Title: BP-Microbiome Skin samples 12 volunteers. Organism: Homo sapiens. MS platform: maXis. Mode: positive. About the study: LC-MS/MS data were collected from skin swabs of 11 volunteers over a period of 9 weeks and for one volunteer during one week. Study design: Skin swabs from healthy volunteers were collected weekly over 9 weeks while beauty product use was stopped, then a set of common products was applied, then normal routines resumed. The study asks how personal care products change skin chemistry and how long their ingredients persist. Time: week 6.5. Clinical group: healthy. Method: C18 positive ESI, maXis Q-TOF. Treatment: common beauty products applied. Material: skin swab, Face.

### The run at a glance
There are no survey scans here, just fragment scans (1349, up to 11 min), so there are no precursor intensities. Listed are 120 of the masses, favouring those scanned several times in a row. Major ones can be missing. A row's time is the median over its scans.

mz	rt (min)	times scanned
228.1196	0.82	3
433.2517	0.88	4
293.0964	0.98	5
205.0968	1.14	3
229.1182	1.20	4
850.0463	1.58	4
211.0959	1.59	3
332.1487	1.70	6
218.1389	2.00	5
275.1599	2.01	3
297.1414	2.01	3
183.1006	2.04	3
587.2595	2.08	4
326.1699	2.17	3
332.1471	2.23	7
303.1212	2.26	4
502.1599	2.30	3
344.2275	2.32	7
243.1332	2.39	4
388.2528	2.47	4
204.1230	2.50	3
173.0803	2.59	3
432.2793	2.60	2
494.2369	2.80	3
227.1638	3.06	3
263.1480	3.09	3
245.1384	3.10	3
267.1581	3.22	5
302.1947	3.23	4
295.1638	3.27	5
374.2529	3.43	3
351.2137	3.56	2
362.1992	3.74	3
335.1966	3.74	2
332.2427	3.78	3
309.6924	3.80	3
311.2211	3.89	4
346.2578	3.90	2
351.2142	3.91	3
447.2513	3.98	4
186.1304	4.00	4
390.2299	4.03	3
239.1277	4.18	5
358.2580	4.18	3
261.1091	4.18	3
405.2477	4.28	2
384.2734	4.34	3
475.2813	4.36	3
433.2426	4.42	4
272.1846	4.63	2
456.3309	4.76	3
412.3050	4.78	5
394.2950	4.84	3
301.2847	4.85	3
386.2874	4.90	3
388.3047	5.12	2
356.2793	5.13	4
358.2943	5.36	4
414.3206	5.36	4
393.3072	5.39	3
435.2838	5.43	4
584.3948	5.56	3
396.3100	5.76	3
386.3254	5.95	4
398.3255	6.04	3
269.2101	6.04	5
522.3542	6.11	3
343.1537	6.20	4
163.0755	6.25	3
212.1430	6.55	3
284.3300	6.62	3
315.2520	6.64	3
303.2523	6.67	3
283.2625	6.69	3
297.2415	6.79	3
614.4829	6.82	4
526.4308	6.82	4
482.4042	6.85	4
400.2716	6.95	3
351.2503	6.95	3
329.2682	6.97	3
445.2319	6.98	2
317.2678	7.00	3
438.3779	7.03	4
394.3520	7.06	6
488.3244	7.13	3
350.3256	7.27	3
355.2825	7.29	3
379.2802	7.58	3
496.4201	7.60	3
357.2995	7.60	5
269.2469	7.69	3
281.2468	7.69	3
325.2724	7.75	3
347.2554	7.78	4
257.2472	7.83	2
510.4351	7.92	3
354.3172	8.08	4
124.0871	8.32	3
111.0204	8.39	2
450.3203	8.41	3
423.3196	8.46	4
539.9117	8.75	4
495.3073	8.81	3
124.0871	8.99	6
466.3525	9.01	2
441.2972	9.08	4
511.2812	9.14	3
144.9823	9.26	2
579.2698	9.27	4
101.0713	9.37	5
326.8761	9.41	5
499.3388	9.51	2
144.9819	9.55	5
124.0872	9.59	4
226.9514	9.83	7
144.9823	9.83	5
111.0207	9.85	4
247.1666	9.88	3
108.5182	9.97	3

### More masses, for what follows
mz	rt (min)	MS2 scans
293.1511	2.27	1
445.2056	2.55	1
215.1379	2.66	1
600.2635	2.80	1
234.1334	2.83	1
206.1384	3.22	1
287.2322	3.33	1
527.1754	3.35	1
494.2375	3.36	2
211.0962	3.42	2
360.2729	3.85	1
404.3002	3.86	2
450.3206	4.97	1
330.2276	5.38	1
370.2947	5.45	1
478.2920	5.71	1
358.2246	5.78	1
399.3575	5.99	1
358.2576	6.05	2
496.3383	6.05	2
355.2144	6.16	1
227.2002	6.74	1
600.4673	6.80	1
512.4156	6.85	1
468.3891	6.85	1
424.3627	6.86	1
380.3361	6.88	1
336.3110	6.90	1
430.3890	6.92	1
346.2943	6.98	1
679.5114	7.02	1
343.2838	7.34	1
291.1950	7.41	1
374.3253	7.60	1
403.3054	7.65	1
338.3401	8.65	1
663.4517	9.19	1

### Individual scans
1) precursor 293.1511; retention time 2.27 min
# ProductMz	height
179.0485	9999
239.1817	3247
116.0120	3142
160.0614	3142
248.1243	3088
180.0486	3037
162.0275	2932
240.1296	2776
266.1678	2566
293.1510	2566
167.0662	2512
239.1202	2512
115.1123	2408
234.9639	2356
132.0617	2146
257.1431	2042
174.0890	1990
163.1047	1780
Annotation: Tentatively S-(1-hydroxy-3-methylhexan-3-yl)-cysteinylglycine, CCCC(C)(CCO)SCC(N)C(=O)NCC(=O)O or a related isomer (C12H24N2O4S, [M+H]+). This scan alone may not settle the call.
Peak assignments:
115.1123 = C7H15O+
160.0614 = C6H10NO4+
179.0485 = C5H11N2O3S+
180.0486 = C9H10NOS+
239.1202 = C12H19N2OS+ (3 H2O lost)
293.1510 = C12H25N2O4S+ (precursor)

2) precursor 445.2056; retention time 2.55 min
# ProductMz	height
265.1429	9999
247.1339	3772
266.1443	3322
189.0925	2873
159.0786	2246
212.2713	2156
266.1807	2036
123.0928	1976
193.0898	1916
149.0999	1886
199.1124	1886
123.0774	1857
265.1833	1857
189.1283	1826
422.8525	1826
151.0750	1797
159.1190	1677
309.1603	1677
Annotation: Tentatively dihydrophaseic acid 4-O-glucoside, CC(C=CC1(O)C2(C)COC1(C)CC(OC1OC(CO)C(O)C(O)C1O)C2)=CC(=O)O or a related isomer (C21H32O10, [M+H]+). Much of the strong signal is not assigned to this ion.

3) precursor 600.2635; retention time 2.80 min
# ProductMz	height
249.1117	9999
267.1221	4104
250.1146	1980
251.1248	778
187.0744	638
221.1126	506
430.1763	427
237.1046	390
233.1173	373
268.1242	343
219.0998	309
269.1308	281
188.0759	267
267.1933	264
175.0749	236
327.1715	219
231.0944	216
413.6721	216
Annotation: Level 3: C28H38O13 | [M+NH4]+ | Lyoniresinol 9'-glucoside or isomer | COc1cc(C2c3c(cc(OC)c(O)c3OC)CC(CO)C2COC2OC(CO)C(O)C(O)C2O)cc(OC)c1O Alternative with the same formula: COc1cc(C2c3c(cc(OC)c(O)c3OC)CC(COC3OC(CO)C(O)C(O)C3O)C2CO)cc(OC)c1O. (Lignans, neolignans and related compounds / Lignan glycosides).
Peak assignments:
187.0744 = C12H11O2+
219.0998 = C13H15O3+
233.1173 = C14H17O3+
249.1117 = C14H17O4+
267.1221 = C14H19O5+

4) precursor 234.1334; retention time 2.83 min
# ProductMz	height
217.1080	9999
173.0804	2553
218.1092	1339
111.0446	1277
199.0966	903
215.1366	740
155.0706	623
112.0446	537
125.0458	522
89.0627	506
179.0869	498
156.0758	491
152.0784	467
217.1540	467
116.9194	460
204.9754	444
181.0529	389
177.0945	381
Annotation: [M+NH4]+ of C10H16O5; best candidate, uncertain: Lactone G (AA-DEG), O=C1CCCCC(=O)OCCOCCO1. This scan alone may not settle the call.
Peak assignments:
111.0446 = C6H7O2+
125.0458 = C3H9O5+
155.0706 = C8H11O3+
173.0804 = C8H13O4+ (C2H7NO lost)
199.0966 = C10H15O4+ (H2O + NH3 lost)
217.1080 = C10H17O5+ (NH3 lost)
Ranked candidates for C10H16O5 [M+NH4]+:
60% Lactone G (AA-DEG), O=C1CCCCC(=O)OCCOCCO1
3% 6-(2-ethenoxyethoxy)-6-oxohexanoic acid, C=COCCOC(=O)CCCCC(=O)O
37% something else

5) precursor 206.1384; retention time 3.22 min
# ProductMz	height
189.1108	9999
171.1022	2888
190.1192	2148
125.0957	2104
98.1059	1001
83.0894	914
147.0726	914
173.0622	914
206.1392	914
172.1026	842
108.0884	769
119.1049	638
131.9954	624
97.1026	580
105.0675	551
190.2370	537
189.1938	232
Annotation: [M+NH4]+ of C9H16O4; best candidate, uncertain: Azelaic acid, O=C(O)CCCCCCCC(=O)O. This scan alone may not settle the call.
Peak assignments:
125.0957 = C8H13O+
171.1022 = C9H15O3+ (H2O + NH3 lost)
189.1108 = C9H17O4+ (NH3 lost)
206.1392 = C9H20NO4+ (precursor)
Ranked candidates for C9H16O4 [M+NH4]+:
62% Azelaic acid, O=C(O)CCCCCCCC(=O)O
3% Nonate, CCCCCC(CC(=O)O)C(=O)O
35% something else

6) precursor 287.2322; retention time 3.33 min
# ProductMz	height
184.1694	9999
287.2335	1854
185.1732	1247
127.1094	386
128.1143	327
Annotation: Likely carboxymethyl-dimethyl-[3-(octanoylamino)propyl]azanium, CCCCCCCC(=O)NCCC[N+](C)(C)CC(=O)[O-] (C15H30N2O3, [M+H]+). This scan alone may not settle the call.
Peak assignments:
184.1694 = C11H22NO+ (piece *CCCNC(=O)CCCCCCC)
287.2335 = C15H31N2O3+ (precursor)
Ranked candidates for C15H30N2O3 [M+H]+:
72% carboxymethyl-dimethyl-[3-(octanoylamino)propyl]azanium, CCCCCCCC(=O)NCCC[N+](C)(C)CC(=O)[O-]
28% something else

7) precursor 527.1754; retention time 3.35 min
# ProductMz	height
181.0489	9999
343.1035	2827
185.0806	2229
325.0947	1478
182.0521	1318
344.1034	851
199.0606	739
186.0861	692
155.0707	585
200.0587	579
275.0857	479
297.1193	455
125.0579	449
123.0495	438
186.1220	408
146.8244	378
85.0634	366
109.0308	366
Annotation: Tentatively COc1cc(C(=O)OCC2OC(Oc3cc(OC)c(OC)c(OC)c3)C(O)C(O)C2O)cc(OC)c1O or a related isomer (C24H30O13, [M+H]+). Likely class: Tannins.
Peak assignments:
155.0707 = C8H11O3+
181.0489 = C9H9O4+
185.0806 = C9H13O4+
199.0606 = C9H11O5+
297.1193 = C11H21O9+
343.1035 = C15H19O9+
Ranked candidates for C24H30O13 [M+H]+:
12% COc1cc(C(=O)OCC2OC(Oc3cc(OC)c(OC)c(OC)c3)C(O)C(O)C2O)cc(OC)c1O
4% COc1cc(OC)c(OC2OC(COC(=O)c3cc(OC)c(O)c(OC)c3)C(O)C(O)C2O)c(OC)c1 (in silico)
84% something else

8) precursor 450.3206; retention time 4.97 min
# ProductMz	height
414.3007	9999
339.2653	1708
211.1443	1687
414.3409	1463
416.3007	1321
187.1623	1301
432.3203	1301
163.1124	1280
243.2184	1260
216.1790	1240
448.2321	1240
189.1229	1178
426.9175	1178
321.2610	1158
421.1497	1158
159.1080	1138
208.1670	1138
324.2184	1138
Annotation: [M+H]+ of C26H43NO5; best candidate, uncertain: glycodeoxycholic acid, CC(CCC(=O)NCC(=O)O)C1CCC2C3CCC4CC(O)CCC4(C)C3CC(O)C12C. Much of the strong signal is not assigned to this ion.

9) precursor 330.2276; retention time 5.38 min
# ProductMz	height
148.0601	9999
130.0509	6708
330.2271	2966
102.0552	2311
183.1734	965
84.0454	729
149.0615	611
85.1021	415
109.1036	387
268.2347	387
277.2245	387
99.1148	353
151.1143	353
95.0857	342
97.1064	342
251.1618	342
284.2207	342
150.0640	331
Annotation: Likely glutamate dodecanoic acid, CCCCCCCCCCCC(=O)NC(CCC(=O)O)C(=O)O or a close isomer (C17H31NO5, [M+H]+). Likely class: Carboxylic acids and derivatives.
Peak assignments:
84.0454 = C4H6NO+
85.1021 = C6H13+
102.0552 = C4H8NO2+
130.0509 = C5H8NO3+
148.0601 = C5H10NO4+
183.1734 = C12H23O+
330.2271 = C17H32NO5+ (precursor)

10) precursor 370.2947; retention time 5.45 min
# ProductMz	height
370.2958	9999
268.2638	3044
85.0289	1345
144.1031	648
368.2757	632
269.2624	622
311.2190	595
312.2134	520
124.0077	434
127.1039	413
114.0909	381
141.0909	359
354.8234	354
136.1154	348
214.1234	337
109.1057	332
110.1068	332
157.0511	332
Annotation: Lipid: CAR 14:1 (C21H39NO4, [M+H]+). The chain is known only by its carbons and double bonds.
Peak assignments:
85.0289 = C4H5O2+
114.0909 = C6H12NO+
141.0909 = C8H13O2+
144.1031 = C7H14NO2+
268.2638 = C17H34NO+
311.2190 = C18H31O4+ (C3H9N lost)
370.2958 = C21H40NO4+ (precursor)

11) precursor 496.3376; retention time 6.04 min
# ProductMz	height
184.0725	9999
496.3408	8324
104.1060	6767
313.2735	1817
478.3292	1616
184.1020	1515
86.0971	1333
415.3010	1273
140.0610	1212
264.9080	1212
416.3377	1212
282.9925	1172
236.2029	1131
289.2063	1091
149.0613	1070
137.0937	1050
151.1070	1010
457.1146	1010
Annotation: Lipid: LPC 16:0 (C24H50NO7P, [M+H]+). Branching and the place of the chain on the backbone are not determined.
Peak assignments:
86.0971 = C5H12N+
104.1060 = C5H14NO+
184.0725 = C5H15NO4P+
313.2735 = C19H37O3+
478.3292 = C24H49NO6P+ (H2O lost)
496.3408 = C24H51NO7P+ (precursor)

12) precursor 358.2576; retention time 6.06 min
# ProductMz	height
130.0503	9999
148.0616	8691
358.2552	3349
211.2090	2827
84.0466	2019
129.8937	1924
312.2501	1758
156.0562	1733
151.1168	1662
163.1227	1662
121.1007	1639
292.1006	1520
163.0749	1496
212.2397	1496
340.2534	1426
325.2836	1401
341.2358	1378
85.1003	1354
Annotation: Likely 2-(tetradecanoylamino)pentanedioic acid, CCCCCCCCCCCCCC(=O)NC(CCC(=O)O)C(=O)O or a close isomer (C19H35NO5, [M+H]+). Likely class: Carboxylic acids and derivatives.
Peak assignments:
85.1003 = C6H13+
121.1007 = C9H13+
130.0503 = C5H8NO3+
148.0616 = C5H10NO4+
163.0749 = C10H11O2+
312.2501 = C18H34NO3+ (CH2O2 lost)
358.2552 = C19H36NO5+ (precursor)
Ranked candidates for C19H35NO5 [M+H]+:
44% 2-(tetradecanoylamino)pentanedioic acid, CCCCCCCCCCCCCC(=O)NC(CCC(=O)O)C(=O)O
3% CCCCCCCCCC(=O)NC(CCC(=O)O)C(=O)OC(C)(C)C
53% something else

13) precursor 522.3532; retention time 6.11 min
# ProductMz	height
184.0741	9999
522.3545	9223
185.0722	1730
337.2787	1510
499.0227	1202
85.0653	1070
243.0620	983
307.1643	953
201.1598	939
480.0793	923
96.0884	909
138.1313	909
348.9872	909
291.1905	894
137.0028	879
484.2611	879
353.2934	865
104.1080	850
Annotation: Fragments are those of a lysophosphatidylcholine. Mass fits LPC 18:1, C26H52NO7P, as [M+H]+. Double-bond position and branching are not determined.
Peak assignments:
85.0653 = C5H9O+
104.1080 = C5H14NO+
243.0620 = C7H16O7P+
307.1643 = C14H28O5P+
522.3545 = C26H53NO7P+ (precursor)

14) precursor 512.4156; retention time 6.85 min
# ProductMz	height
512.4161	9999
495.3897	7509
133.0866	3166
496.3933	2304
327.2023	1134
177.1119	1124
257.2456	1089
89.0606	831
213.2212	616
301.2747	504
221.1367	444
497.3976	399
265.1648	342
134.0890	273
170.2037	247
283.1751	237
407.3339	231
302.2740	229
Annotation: Tentatively Dodecylheptaglycol, CCCCCCCCCCCCOCCOCCOCCOCCOCCOCCOCCO or a related isomer (C26H54O8, [M+NH4]+). Likely class: Organooxygen compounds.
Peak assignments:
89.0606 = C4H9O2+
133.0866 = C6H13O3+
177.1119 = C8H17O4+
213.2212 = C14H29O+
221.1367 = C10H21O5+
257.2456 = C16H33O2+
265.1648 = C12H25O6+
327.2023 = C14H31O8+
495.3897 = C26H55O8+ (NH3 lost)
512.4161 = C26H58NO8+ (precursor)

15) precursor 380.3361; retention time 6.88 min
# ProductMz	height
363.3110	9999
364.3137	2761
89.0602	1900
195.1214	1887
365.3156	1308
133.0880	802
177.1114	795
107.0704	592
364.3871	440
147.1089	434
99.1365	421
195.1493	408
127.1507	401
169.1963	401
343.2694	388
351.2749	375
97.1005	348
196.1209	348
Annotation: Likely 3,6,9,12-Tetraoxatetracosan-1-ol, CCCCCCCCCCCCOCCOCCOCCOCCO or a close isomer (C20H42O5, [M+NH4]+). Likely class: Organooxygen compounds.
Peak assignments:
107.0704 = C4H11O3+
169.1963 = C12H25+
195.1214 = C8H19O5+
363.3110 = C20H43O5+ (NH3 lost)

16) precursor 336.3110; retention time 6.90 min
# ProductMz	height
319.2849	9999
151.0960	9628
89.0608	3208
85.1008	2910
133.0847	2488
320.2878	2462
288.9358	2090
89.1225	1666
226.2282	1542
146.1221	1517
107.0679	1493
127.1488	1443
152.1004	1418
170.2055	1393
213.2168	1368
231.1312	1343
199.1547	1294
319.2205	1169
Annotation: Tentatively Triethylene Glycol Monododecyl Ether, CCCCCCCCCCCCOCCOCCOCCO or a related isomer (C18H38O4, [M+NH4]+). Likely class: Organooxygen compounds.
Peak assignments:
85.1008 = C6H13+
127.1488 = C9H19+
151.0960 = C6H15O4+
319.2849 = C18H39O4+ (NH3 lost)

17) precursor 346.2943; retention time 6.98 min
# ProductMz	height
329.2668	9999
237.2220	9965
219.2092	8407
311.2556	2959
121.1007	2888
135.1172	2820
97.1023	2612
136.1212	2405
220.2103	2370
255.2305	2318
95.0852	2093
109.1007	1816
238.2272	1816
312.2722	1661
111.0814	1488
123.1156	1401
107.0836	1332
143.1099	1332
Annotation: Tentatively the lipid MG 16:1 (C19H36O4, [M+NH4]+). This scan alone may not settle the call.
Peak assignments:
95.0852 = C7H11+
97.1023 = C7H13+
109.1007 = C8H13+
111.0814 = C7H11O+
121.1007 = C9H13+
123.1156 = C9H15+
135.1172 = C10H15+
219.2092 = C16H27+
237.2220 = C16H29O+
255.2305 = C16H31O2+ (C3H9NO2 lost)
311.2556 = C19H35O3+ (H2O + NH3 lost)
329.2668 = C19H37O4+ (NH3 lost)

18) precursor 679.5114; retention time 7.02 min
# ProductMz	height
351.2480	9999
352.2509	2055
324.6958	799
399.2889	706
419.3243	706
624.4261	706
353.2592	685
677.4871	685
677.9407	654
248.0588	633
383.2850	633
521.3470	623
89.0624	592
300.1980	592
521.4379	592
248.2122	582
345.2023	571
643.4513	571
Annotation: Elutes with scan 17, and together they fit one molecule, C19H36O4, as [M+NH4]+ there and [2M+Na]+ here. Tentatively the lipid MG 16:1 (C19H36O4, [2M+Na]+). Another ion of the same compound would help confirm this.
Peak assignments:
351.2480 = C19H36NaO4+
521.3470 = C28H50NaO7+

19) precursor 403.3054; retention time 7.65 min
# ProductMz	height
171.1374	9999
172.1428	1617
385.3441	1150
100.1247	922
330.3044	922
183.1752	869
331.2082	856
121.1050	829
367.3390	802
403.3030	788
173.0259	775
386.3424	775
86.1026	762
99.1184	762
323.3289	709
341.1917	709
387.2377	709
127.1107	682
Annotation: Tentatively Triethylene glycol bis(2-ethylhexanoate), CCCCC(CC)C(=O)OCCOCCOCCOC(=O)C(CC)CCCC or a related isomer (C22H42O6, [M+H]+).
Peak assignments:
127.1107 = C8H15O+
171.1374 = C10H19O2+
183.1752 = C12H23O+
331.2082 = C17H31O6+ (C5H12 lost)
403.3030 = C22H43O6+ (precursor)
Ranked candidates for C22H42O6 [M+H]+:
13% Triethylene glycol bis(2-ethylhexanoate), CCCCC(CC)C(=O)OCCOCCOCCOC(=O)C(CC)CCCC
87% something else

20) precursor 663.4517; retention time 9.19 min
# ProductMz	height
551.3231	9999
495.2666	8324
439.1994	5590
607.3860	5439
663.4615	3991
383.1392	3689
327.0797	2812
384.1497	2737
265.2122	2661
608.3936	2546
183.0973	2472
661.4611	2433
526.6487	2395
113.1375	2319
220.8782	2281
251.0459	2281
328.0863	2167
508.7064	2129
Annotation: [M+H]+ of C42H63O4P; best candidate, uncertain: Tris(2,4-di-tert-butylphenyl)phosphate, CC(C)(C)c1ccc(OP(=O)(Oc2ccc(C(C)(C)C)cc2C(C)(C)C)Oc2ccc(C(C)(C)C)cc2C(C)(C)C)c(C(C)(C)C)c1.

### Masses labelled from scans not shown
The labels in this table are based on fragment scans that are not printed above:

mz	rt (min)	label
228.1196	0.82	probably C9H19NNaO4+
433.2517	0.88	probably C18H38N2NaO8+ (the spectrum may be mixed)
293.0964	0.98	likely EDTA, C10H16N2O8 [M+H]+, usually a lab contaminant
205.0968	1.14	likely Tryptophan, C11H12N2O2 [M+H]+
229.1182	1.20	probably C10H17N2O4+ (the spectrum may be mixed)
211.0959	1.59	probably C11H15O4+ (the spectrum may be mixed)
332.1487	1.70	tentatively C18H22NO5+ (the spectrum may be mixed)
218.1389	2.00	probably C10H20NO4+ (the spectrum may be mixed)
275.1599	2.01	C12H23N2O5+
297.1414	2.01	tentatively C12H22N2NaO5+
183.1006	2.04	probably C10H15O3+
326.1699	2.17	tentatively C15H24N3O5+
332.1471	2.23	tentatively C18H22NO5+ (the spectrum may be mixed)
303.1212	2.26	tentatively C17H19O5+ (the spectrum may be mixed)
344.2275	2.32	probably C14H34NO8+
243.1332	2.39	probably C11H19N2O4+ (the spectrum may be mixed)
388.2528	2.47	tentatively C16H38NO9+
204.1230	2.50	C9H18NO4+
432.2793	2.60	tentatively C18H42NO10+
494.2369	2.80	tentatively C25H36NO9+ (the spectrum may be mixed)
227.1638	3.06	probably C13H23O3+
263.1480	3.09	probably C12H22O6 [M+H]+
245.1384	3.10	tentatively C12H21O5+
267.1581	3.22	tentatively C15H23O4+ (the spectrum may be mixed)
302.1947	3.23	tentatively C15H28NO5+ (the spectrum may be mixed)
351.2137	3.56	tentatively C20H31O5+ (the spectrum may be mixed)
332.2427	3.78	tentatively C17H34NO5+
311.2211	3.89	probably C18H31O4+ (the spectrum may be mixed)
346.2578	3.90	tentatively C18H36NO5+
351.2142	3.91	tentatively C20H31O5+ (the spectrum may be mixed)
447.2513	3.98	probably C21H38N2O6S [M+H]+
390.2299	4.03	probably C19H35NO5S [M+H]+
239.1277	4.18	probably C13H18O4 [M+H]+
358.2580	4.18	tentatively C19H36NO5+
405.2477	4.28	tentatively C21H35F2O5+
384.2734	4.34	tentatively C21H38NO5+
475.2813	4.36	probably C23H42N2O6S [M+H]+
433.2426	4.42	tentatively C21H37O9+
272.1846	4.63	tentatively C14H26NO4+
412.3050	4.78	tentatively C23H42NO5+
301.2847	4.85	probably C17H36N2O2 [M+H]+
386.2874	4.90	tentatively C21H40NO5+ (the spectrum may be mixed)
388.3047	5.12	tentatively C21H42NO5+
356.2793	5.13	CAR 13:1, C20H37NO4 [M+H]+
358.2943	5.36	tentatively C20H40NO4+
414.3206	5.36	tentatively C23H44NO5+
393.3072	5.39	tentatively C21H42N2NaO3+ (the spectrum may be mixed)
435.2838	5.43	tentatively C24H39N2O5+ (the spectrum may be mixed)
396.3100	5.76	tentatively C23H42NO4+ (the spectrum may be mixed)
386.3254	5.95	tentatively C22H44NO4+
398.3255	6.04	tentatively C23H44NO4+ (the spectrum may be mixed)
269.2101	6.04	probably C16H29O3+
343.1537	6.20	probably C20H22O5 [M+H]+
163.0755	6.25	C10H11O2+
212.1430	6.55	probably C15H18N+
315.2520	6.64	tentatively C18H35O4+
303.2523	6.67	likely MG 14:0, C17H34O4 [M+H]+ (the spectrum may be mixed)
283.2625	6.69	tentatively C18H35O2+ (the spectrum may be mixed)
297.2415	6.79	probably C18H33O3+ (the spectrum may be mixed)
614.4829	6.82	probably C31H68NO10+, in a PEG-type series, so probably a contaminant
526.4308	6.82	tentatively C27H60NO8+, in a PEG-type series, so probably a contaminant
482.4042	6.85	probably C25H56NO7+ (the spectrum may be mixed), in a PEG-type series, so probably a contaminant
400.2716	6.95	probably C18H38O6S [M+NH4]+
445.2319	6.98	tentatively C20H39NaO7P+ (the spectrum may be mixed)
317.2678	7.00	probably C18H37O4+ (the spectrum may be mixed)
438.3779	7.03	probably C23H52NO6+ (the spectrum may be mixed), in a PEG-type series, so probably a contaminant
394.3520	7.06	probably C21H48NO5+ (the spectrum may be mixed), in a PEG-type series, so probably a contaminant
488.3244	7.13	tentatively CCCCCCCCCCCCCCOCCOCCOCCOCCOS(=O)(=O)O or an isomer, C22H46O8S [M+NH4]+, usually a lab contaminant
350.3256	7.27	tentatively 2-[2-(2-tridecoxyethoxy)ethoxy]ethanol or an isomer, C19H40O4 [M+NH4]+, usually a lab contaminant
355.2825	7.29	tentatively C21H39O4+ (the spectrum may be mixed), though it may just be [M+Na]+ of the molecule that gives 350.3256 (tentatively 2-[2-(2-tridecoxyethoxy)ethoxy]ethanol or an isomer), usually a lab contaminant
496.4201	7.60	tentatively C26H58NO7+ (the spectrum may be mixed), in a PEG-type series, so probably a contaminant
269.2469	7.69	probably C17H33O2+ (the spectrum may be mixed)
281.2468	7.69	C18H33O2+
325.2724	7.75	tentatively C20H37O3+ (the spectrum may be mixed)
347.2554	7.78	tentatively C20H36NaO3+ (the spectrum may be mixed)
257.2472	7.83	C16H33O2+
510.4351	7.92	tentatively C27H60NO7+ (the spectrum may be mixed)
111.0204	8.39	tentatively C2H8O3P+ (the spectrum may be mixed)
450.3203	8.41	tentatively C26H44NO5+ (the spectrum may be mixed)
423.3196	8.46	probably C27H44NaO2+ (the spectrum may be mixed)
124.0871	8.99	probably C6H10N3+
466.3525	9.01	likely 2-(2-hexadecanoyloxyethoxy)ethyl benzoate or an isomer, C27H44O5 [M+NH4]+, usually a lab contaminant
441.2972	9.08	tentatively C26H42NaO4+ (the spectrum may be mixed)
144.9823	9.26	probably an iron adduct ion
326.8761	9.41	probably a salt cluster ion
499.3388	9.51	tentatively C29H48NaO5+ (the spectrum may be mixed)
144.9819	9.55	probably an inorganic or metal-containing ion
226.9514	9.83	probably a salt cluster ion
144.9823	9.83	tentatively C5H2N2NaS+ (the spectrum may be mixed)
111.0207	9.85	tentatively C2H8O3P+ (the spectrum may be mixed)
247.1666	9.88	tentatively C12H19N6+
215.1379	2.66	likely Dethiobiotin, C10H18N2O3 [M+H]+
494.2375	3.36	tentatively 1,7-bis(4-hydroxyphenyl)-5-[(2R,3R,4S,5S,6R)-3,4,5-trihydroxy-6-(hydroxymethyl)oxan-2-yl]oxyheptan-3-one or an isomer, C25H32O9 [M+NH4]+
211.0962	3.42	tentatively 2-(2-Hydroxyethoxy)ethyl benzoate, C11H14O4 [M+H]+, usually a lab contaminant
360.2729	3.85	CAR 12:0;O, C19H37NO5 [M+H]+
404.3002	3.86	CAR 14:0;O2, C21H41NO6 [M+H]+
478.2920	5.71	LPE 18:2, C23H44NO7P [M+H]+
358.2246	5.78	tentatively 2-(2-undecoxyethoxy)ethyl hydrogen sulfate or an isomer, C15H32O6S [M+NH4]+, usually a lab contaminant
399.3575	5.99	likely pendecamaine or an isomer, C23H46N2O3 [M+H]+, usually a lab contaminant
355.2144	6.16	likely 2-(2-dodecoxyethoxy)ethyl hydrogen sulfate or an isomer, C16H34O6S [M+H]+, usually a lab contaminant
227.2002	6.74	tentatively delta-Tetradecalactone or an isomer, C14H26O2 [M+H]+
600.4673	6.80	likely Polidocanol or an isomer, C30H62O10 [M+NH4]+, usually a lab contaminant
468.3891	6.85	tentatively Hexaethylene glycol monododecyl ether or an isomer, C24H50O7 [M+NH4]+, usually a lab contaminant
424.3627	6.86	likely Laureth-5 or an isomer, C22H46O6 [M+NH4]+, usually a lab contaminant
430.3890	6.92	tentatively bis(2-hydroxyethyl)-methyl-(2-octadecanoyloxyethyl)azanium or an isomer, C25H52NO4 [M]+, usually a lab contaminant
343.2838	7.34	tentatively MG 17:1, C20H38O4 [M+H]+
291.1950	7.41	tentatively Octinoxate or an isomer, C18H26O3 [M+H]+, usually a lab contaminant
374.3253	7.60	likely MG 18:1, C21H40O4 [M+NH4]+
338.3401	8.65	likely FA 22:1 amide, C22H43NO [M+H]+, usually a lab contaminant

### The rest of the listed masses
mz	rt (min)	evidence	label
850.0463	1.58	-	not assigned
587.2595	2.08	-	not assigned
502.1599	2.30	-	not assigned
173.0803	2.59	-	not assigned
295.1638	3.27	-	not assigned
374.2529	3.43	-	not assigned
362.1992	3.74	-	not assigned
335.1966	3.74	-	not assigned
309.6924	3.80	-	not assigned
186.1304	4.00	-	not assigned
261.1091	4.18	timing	probably [M+Na]+ of the molecule that gives 239.1277 (C13H18O4)
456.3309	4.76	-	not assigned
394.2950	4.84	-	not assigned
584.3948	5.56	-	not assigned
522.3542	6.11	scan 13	LPC 18:1, C26H52NO7P [M+H]+
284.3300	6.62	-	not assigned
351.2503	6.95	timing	probably [M+Na]+ of the molecule that gives 346.2943 (tentatively MG 16:1)
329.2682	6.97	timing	probably [M+H]+ of the molecule that gives 346.2943 (tentatively MG 16:1)
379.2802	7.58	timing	probably [M+Na]+ of the molecule that gives 374.3253 (likely MG 18:1)
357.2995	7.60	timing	probably [M+H]+ of the molecule that gives 374.3253 (likely MG 18:1)
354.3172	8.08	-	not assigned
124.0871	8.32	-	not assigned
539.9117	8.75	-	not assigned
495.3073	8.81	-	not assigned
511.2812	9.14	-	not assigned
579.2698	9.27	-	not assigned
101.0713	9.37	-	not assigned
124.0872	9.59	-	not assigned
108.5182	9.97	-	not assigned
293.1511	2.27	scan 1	tentatively S-(1-hydroxy-3-methylhexan-3-yl)-cysteinylglycine or an isomer, C12H24N2O4S [M+H]+
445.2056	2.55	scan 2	tentatively dihydrophaseic acid 4-O-glucoside or an isomer, C21H32O10 [M+H]+ (the spectrum may be mixed)
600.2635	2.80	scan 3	tentatively Lyoniresinol 9'-glucoside or an isomer, C28H38O13 [M+NH4]+
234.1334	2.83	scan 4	tentatively Lactone G (AA-DEG), C10H16O5 [M+NH4]+, usually a lab contaminant
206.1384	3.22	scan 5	tentatively Azelaic acid, C9H16O4 [M+NH4]+
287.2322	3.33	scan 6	likely carboxymethyl-dimethyl-[3-(octanoylamino)propyl]azanium, C15H30N2O3 [M+H]+, usually a lab contaminant
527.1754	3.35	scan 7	tentatively COc1cc(C(=O)OCC2OC(Oc3cc(OC)c(OC)c(OC)c3)C(O)C(O)C2O)cc(OC)c1O or an isomer, C24H30O13 [M+H]+
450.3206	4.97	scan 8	tentatively glycodeoxycholic acid, C26H43NO5 [M+H]+ (the spectrum may be mixed)
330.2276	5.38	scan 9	likely glutamate dodecanoic acid or an isomer, C17H31NO5 [M+H]+
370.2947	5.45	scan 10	CAR 14:1, C21H39NO4 [M+H]+
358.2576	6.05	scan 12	likely 2-(tetradecanoylamino)pentanedioic acid or an isomer, C19H35NO5 [M+H]+
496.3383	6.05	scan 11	LPC 16:0, C24H50NO7P [M+H]+
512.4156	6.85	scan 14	tentatively Dodecylheptaglycol or an isomer, C26H54O8 [M+NH4]+, usually a lab contaminant
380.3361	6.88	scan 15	likely 3,6,9,12-Tetraoxatetracosan-1-ol or an isomer, C20H42O5 [M+NH4]+, usually a lab contaminant
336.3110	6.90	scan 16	tentatively Triethylene Glycol Monododecyl Ether or an isomer, C18H38O4 [M+NH4]+, usually a lab contaminant
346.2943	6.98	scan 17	tentatively MG 16:1, C19H36O4 [M+NH4]+
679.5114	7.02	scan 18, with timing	probably [2M+Na]+ of the molecule that gives 346.2943 (tentatively MG 16:1)
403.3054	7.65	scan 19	tentatively Triethylene glycol bis(2-ethylhexanoate) or an isomer, C22H42O6 [M+H]+, usually a lab contaminant
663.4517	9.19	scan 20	tentatively Tris(2,4-di-tert-butylphenyl)phosphate, C42H63O4P [M+H]+, usually a lab contaminant

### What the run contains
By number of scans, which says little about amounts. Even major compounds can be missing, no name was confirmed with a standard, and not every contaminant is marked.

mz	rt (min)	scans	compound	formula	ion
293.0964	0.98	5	likely EDTA, usually a lab contaminant	C10H16N2O8	[M+H]+
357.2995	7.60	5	likely MG 18:1	C21H40O4	probably [M+H]+
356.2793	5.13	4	CAR 13:1	C20H37NO4	[M+H]+
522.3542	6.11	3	LPC 18:1	C26H52NO7P	[M+H]+
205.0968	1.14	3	likely Tryptophan	C11H12N2O2	[M+H]+
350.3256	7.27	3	tentatively 2-[2-(2-tridecoxyethoxy)ethoxy]ethanol or an isomer, usually a lab contaminant	C19H40O4	[M+NH4]+
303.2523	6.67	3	likely MG 14:0 (the spectrum may be mixed)	C17H34O4	[M+H]+
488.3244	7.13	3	tentatively CCCCCCCCCCCCCCOCCOCCOCCOCCOS(=O)(=O)O or an isomer, usually a lab contaminant	C22H46O8S	[M+NH4]+
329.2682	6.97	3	tentatively MG 16:1	C19H36O4	probably [M+H]+
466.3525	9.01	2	likely 2-(2-hexadecanoyloxyethoxy)ethyl benzoate or an isomer, usually a lab contaminant	C27H44O5	[M+NH4]+
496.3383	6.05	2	LPC 16:0	C24H50NO7P	[M+H]+
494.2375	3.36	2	tentatively 1,7-bis(4-hydroxyphenyl)-5-[(2R,3R,4S,5S,6R)-3,4,5-trihydroxy-6-(hydroxymethyl)oxan-2-yl]oxyheptan-3-one or an isomer	C25H32O9	[M+NH4]+
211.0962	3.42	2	tentatively 2-(2-Hydroxyethoxy)ethyl benzoate, usually a lab contaminant	C11H14O4	[M+H]+
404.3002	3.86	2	CAR 14:0;O2	C21H41NO6	[M+H]+
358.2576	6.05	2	likely 2-(tetradecanoylamino)pentanedioic acid or an isomer	C19H35NO5	[M+H]+
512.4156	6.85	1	tentatively Dodecylheptaglycol or an isomer, usually a lab contaminant	C26H54O8	[M+NH4]+
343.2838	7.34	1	tentatively MG 17:1	C20H38O4	[M+H]+
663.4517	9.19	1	tentatively Tris(2,4-di-tert-butylphenyl)phosphate, usually a lab contaminant	C42H63O4P	[M+H]+
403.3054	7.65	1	tentatively Triethylene glycol bis(2-ethylhexanoate) or an isomer, usually a lab contaminant	C22H42O6	[M+H]+
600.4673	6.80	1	likely Polidocanol or an isomer, usually a lab contaminant	C30H62O10	[M+NH4]+
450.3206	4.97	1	tentatively glycodeoxycholic acid (the spectrum may be mixed)	C26H43NO5	[M+H]+
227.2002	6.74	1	tentatively delta-Tetradecalactone or an isomer	C14H26O2	[M+H]+
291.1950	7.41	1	tentatively Octinoxate or an isomer, usually a lab contaminant	C18H26O3	[M+H]+
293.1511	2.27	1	tentatively S-(1-hydroxy-3-methylhexan-3-yl)-cysteinylglycine or an isomer	C12H24N2O4S	[M+H]+
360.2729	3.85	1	CAR 12:0;O	C19H37NO5	[M+H]+
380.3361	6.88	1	likely 3,6,9,12-Tetraoxatetracosan-1-ol or an isomer, usually a lab contaminant	C20H42O5	[M+NH4]+
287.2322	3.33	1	likely carboxymethyl-dimethyl-[3-(octanoylamino)propyl]azanium, usually a lab contaminant	C15H30N2O3	[M+H]+
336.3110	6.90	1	tentatively Triethylene Glycol Monododecyl Ether or an isomer, usually a lab contaminant	C18H38O4	[M+NH4]+
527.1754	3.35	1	tentatively COc1cc(C(=O)OCC2OC(Oc3cc(OC)c(OC)c(OC)c3)C(O)C(O)C2O)cc(OC)c1O or an isomer	C24H30O13	[M+H]+
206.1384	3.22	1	tentatively Azelaic acid	C9H16O4	[M+NH4]+
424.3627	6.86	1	likely Laureth-5 or an isomer, usually a lab contaminant	C22H46O6	[M+NH4]+
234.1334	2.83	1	tentatively Lactone G (AA-DEG), usually a lab contaminant	C10H16O5	[M+NH4]+
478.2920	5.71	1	LPE 18:2	C23H44NO7P	[M+H]+
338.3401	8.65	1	likely FA 22:1 amide, usually a lab contaminant	C22H43NO	[M+H]+
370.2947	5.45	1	CAR 14:1	C21H39NO4	[M+H]+
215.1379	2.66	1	likely Dethiobiotin	C10H18N2O3	[M+H]+
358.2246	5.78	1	tentatively 2-(2-undecoxyethoxy)ethyl hydrogen sulfate or an isomer, usually a lab contaminant	C15H32O6S	[M+NH4]+
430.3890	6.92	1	tentatively bis(2-hydroxyethyl)-methyl-(2-octadecanoyloxyethyl)azanium or an isomer, usually a lab contaminant	C25H52NO4	[M]+
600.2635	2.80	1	tentatively Lyoniresinol 9'-glucoside or an isomer	C28H38O13	[M+NH4]+
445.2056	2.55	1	tentatively dihydrophaseic acid 4-O-glucoside or an isomer (the spectrum may be mixed)	C21H32O10	[M+H]+
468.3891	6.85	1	tentatively Hexaethylene glycol monododecyl ether or an isomer, usually a lab contaminant	C24H50O7	[M+NH4]+
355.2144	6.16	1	likely 2-(2-dodecoxyethoxy)ethyl hydrogen sulfate or an isomer, usually a lab contaminant	C16H34O6S	[M+H]+
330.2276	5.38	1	likely glutamate dodecanoic acid or an isomer	C17H31NO5	[M+H]+
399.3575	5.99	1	likely pendecamaine or an isomer, usually a lab contaminant	C23H46N2O3	[M+H]+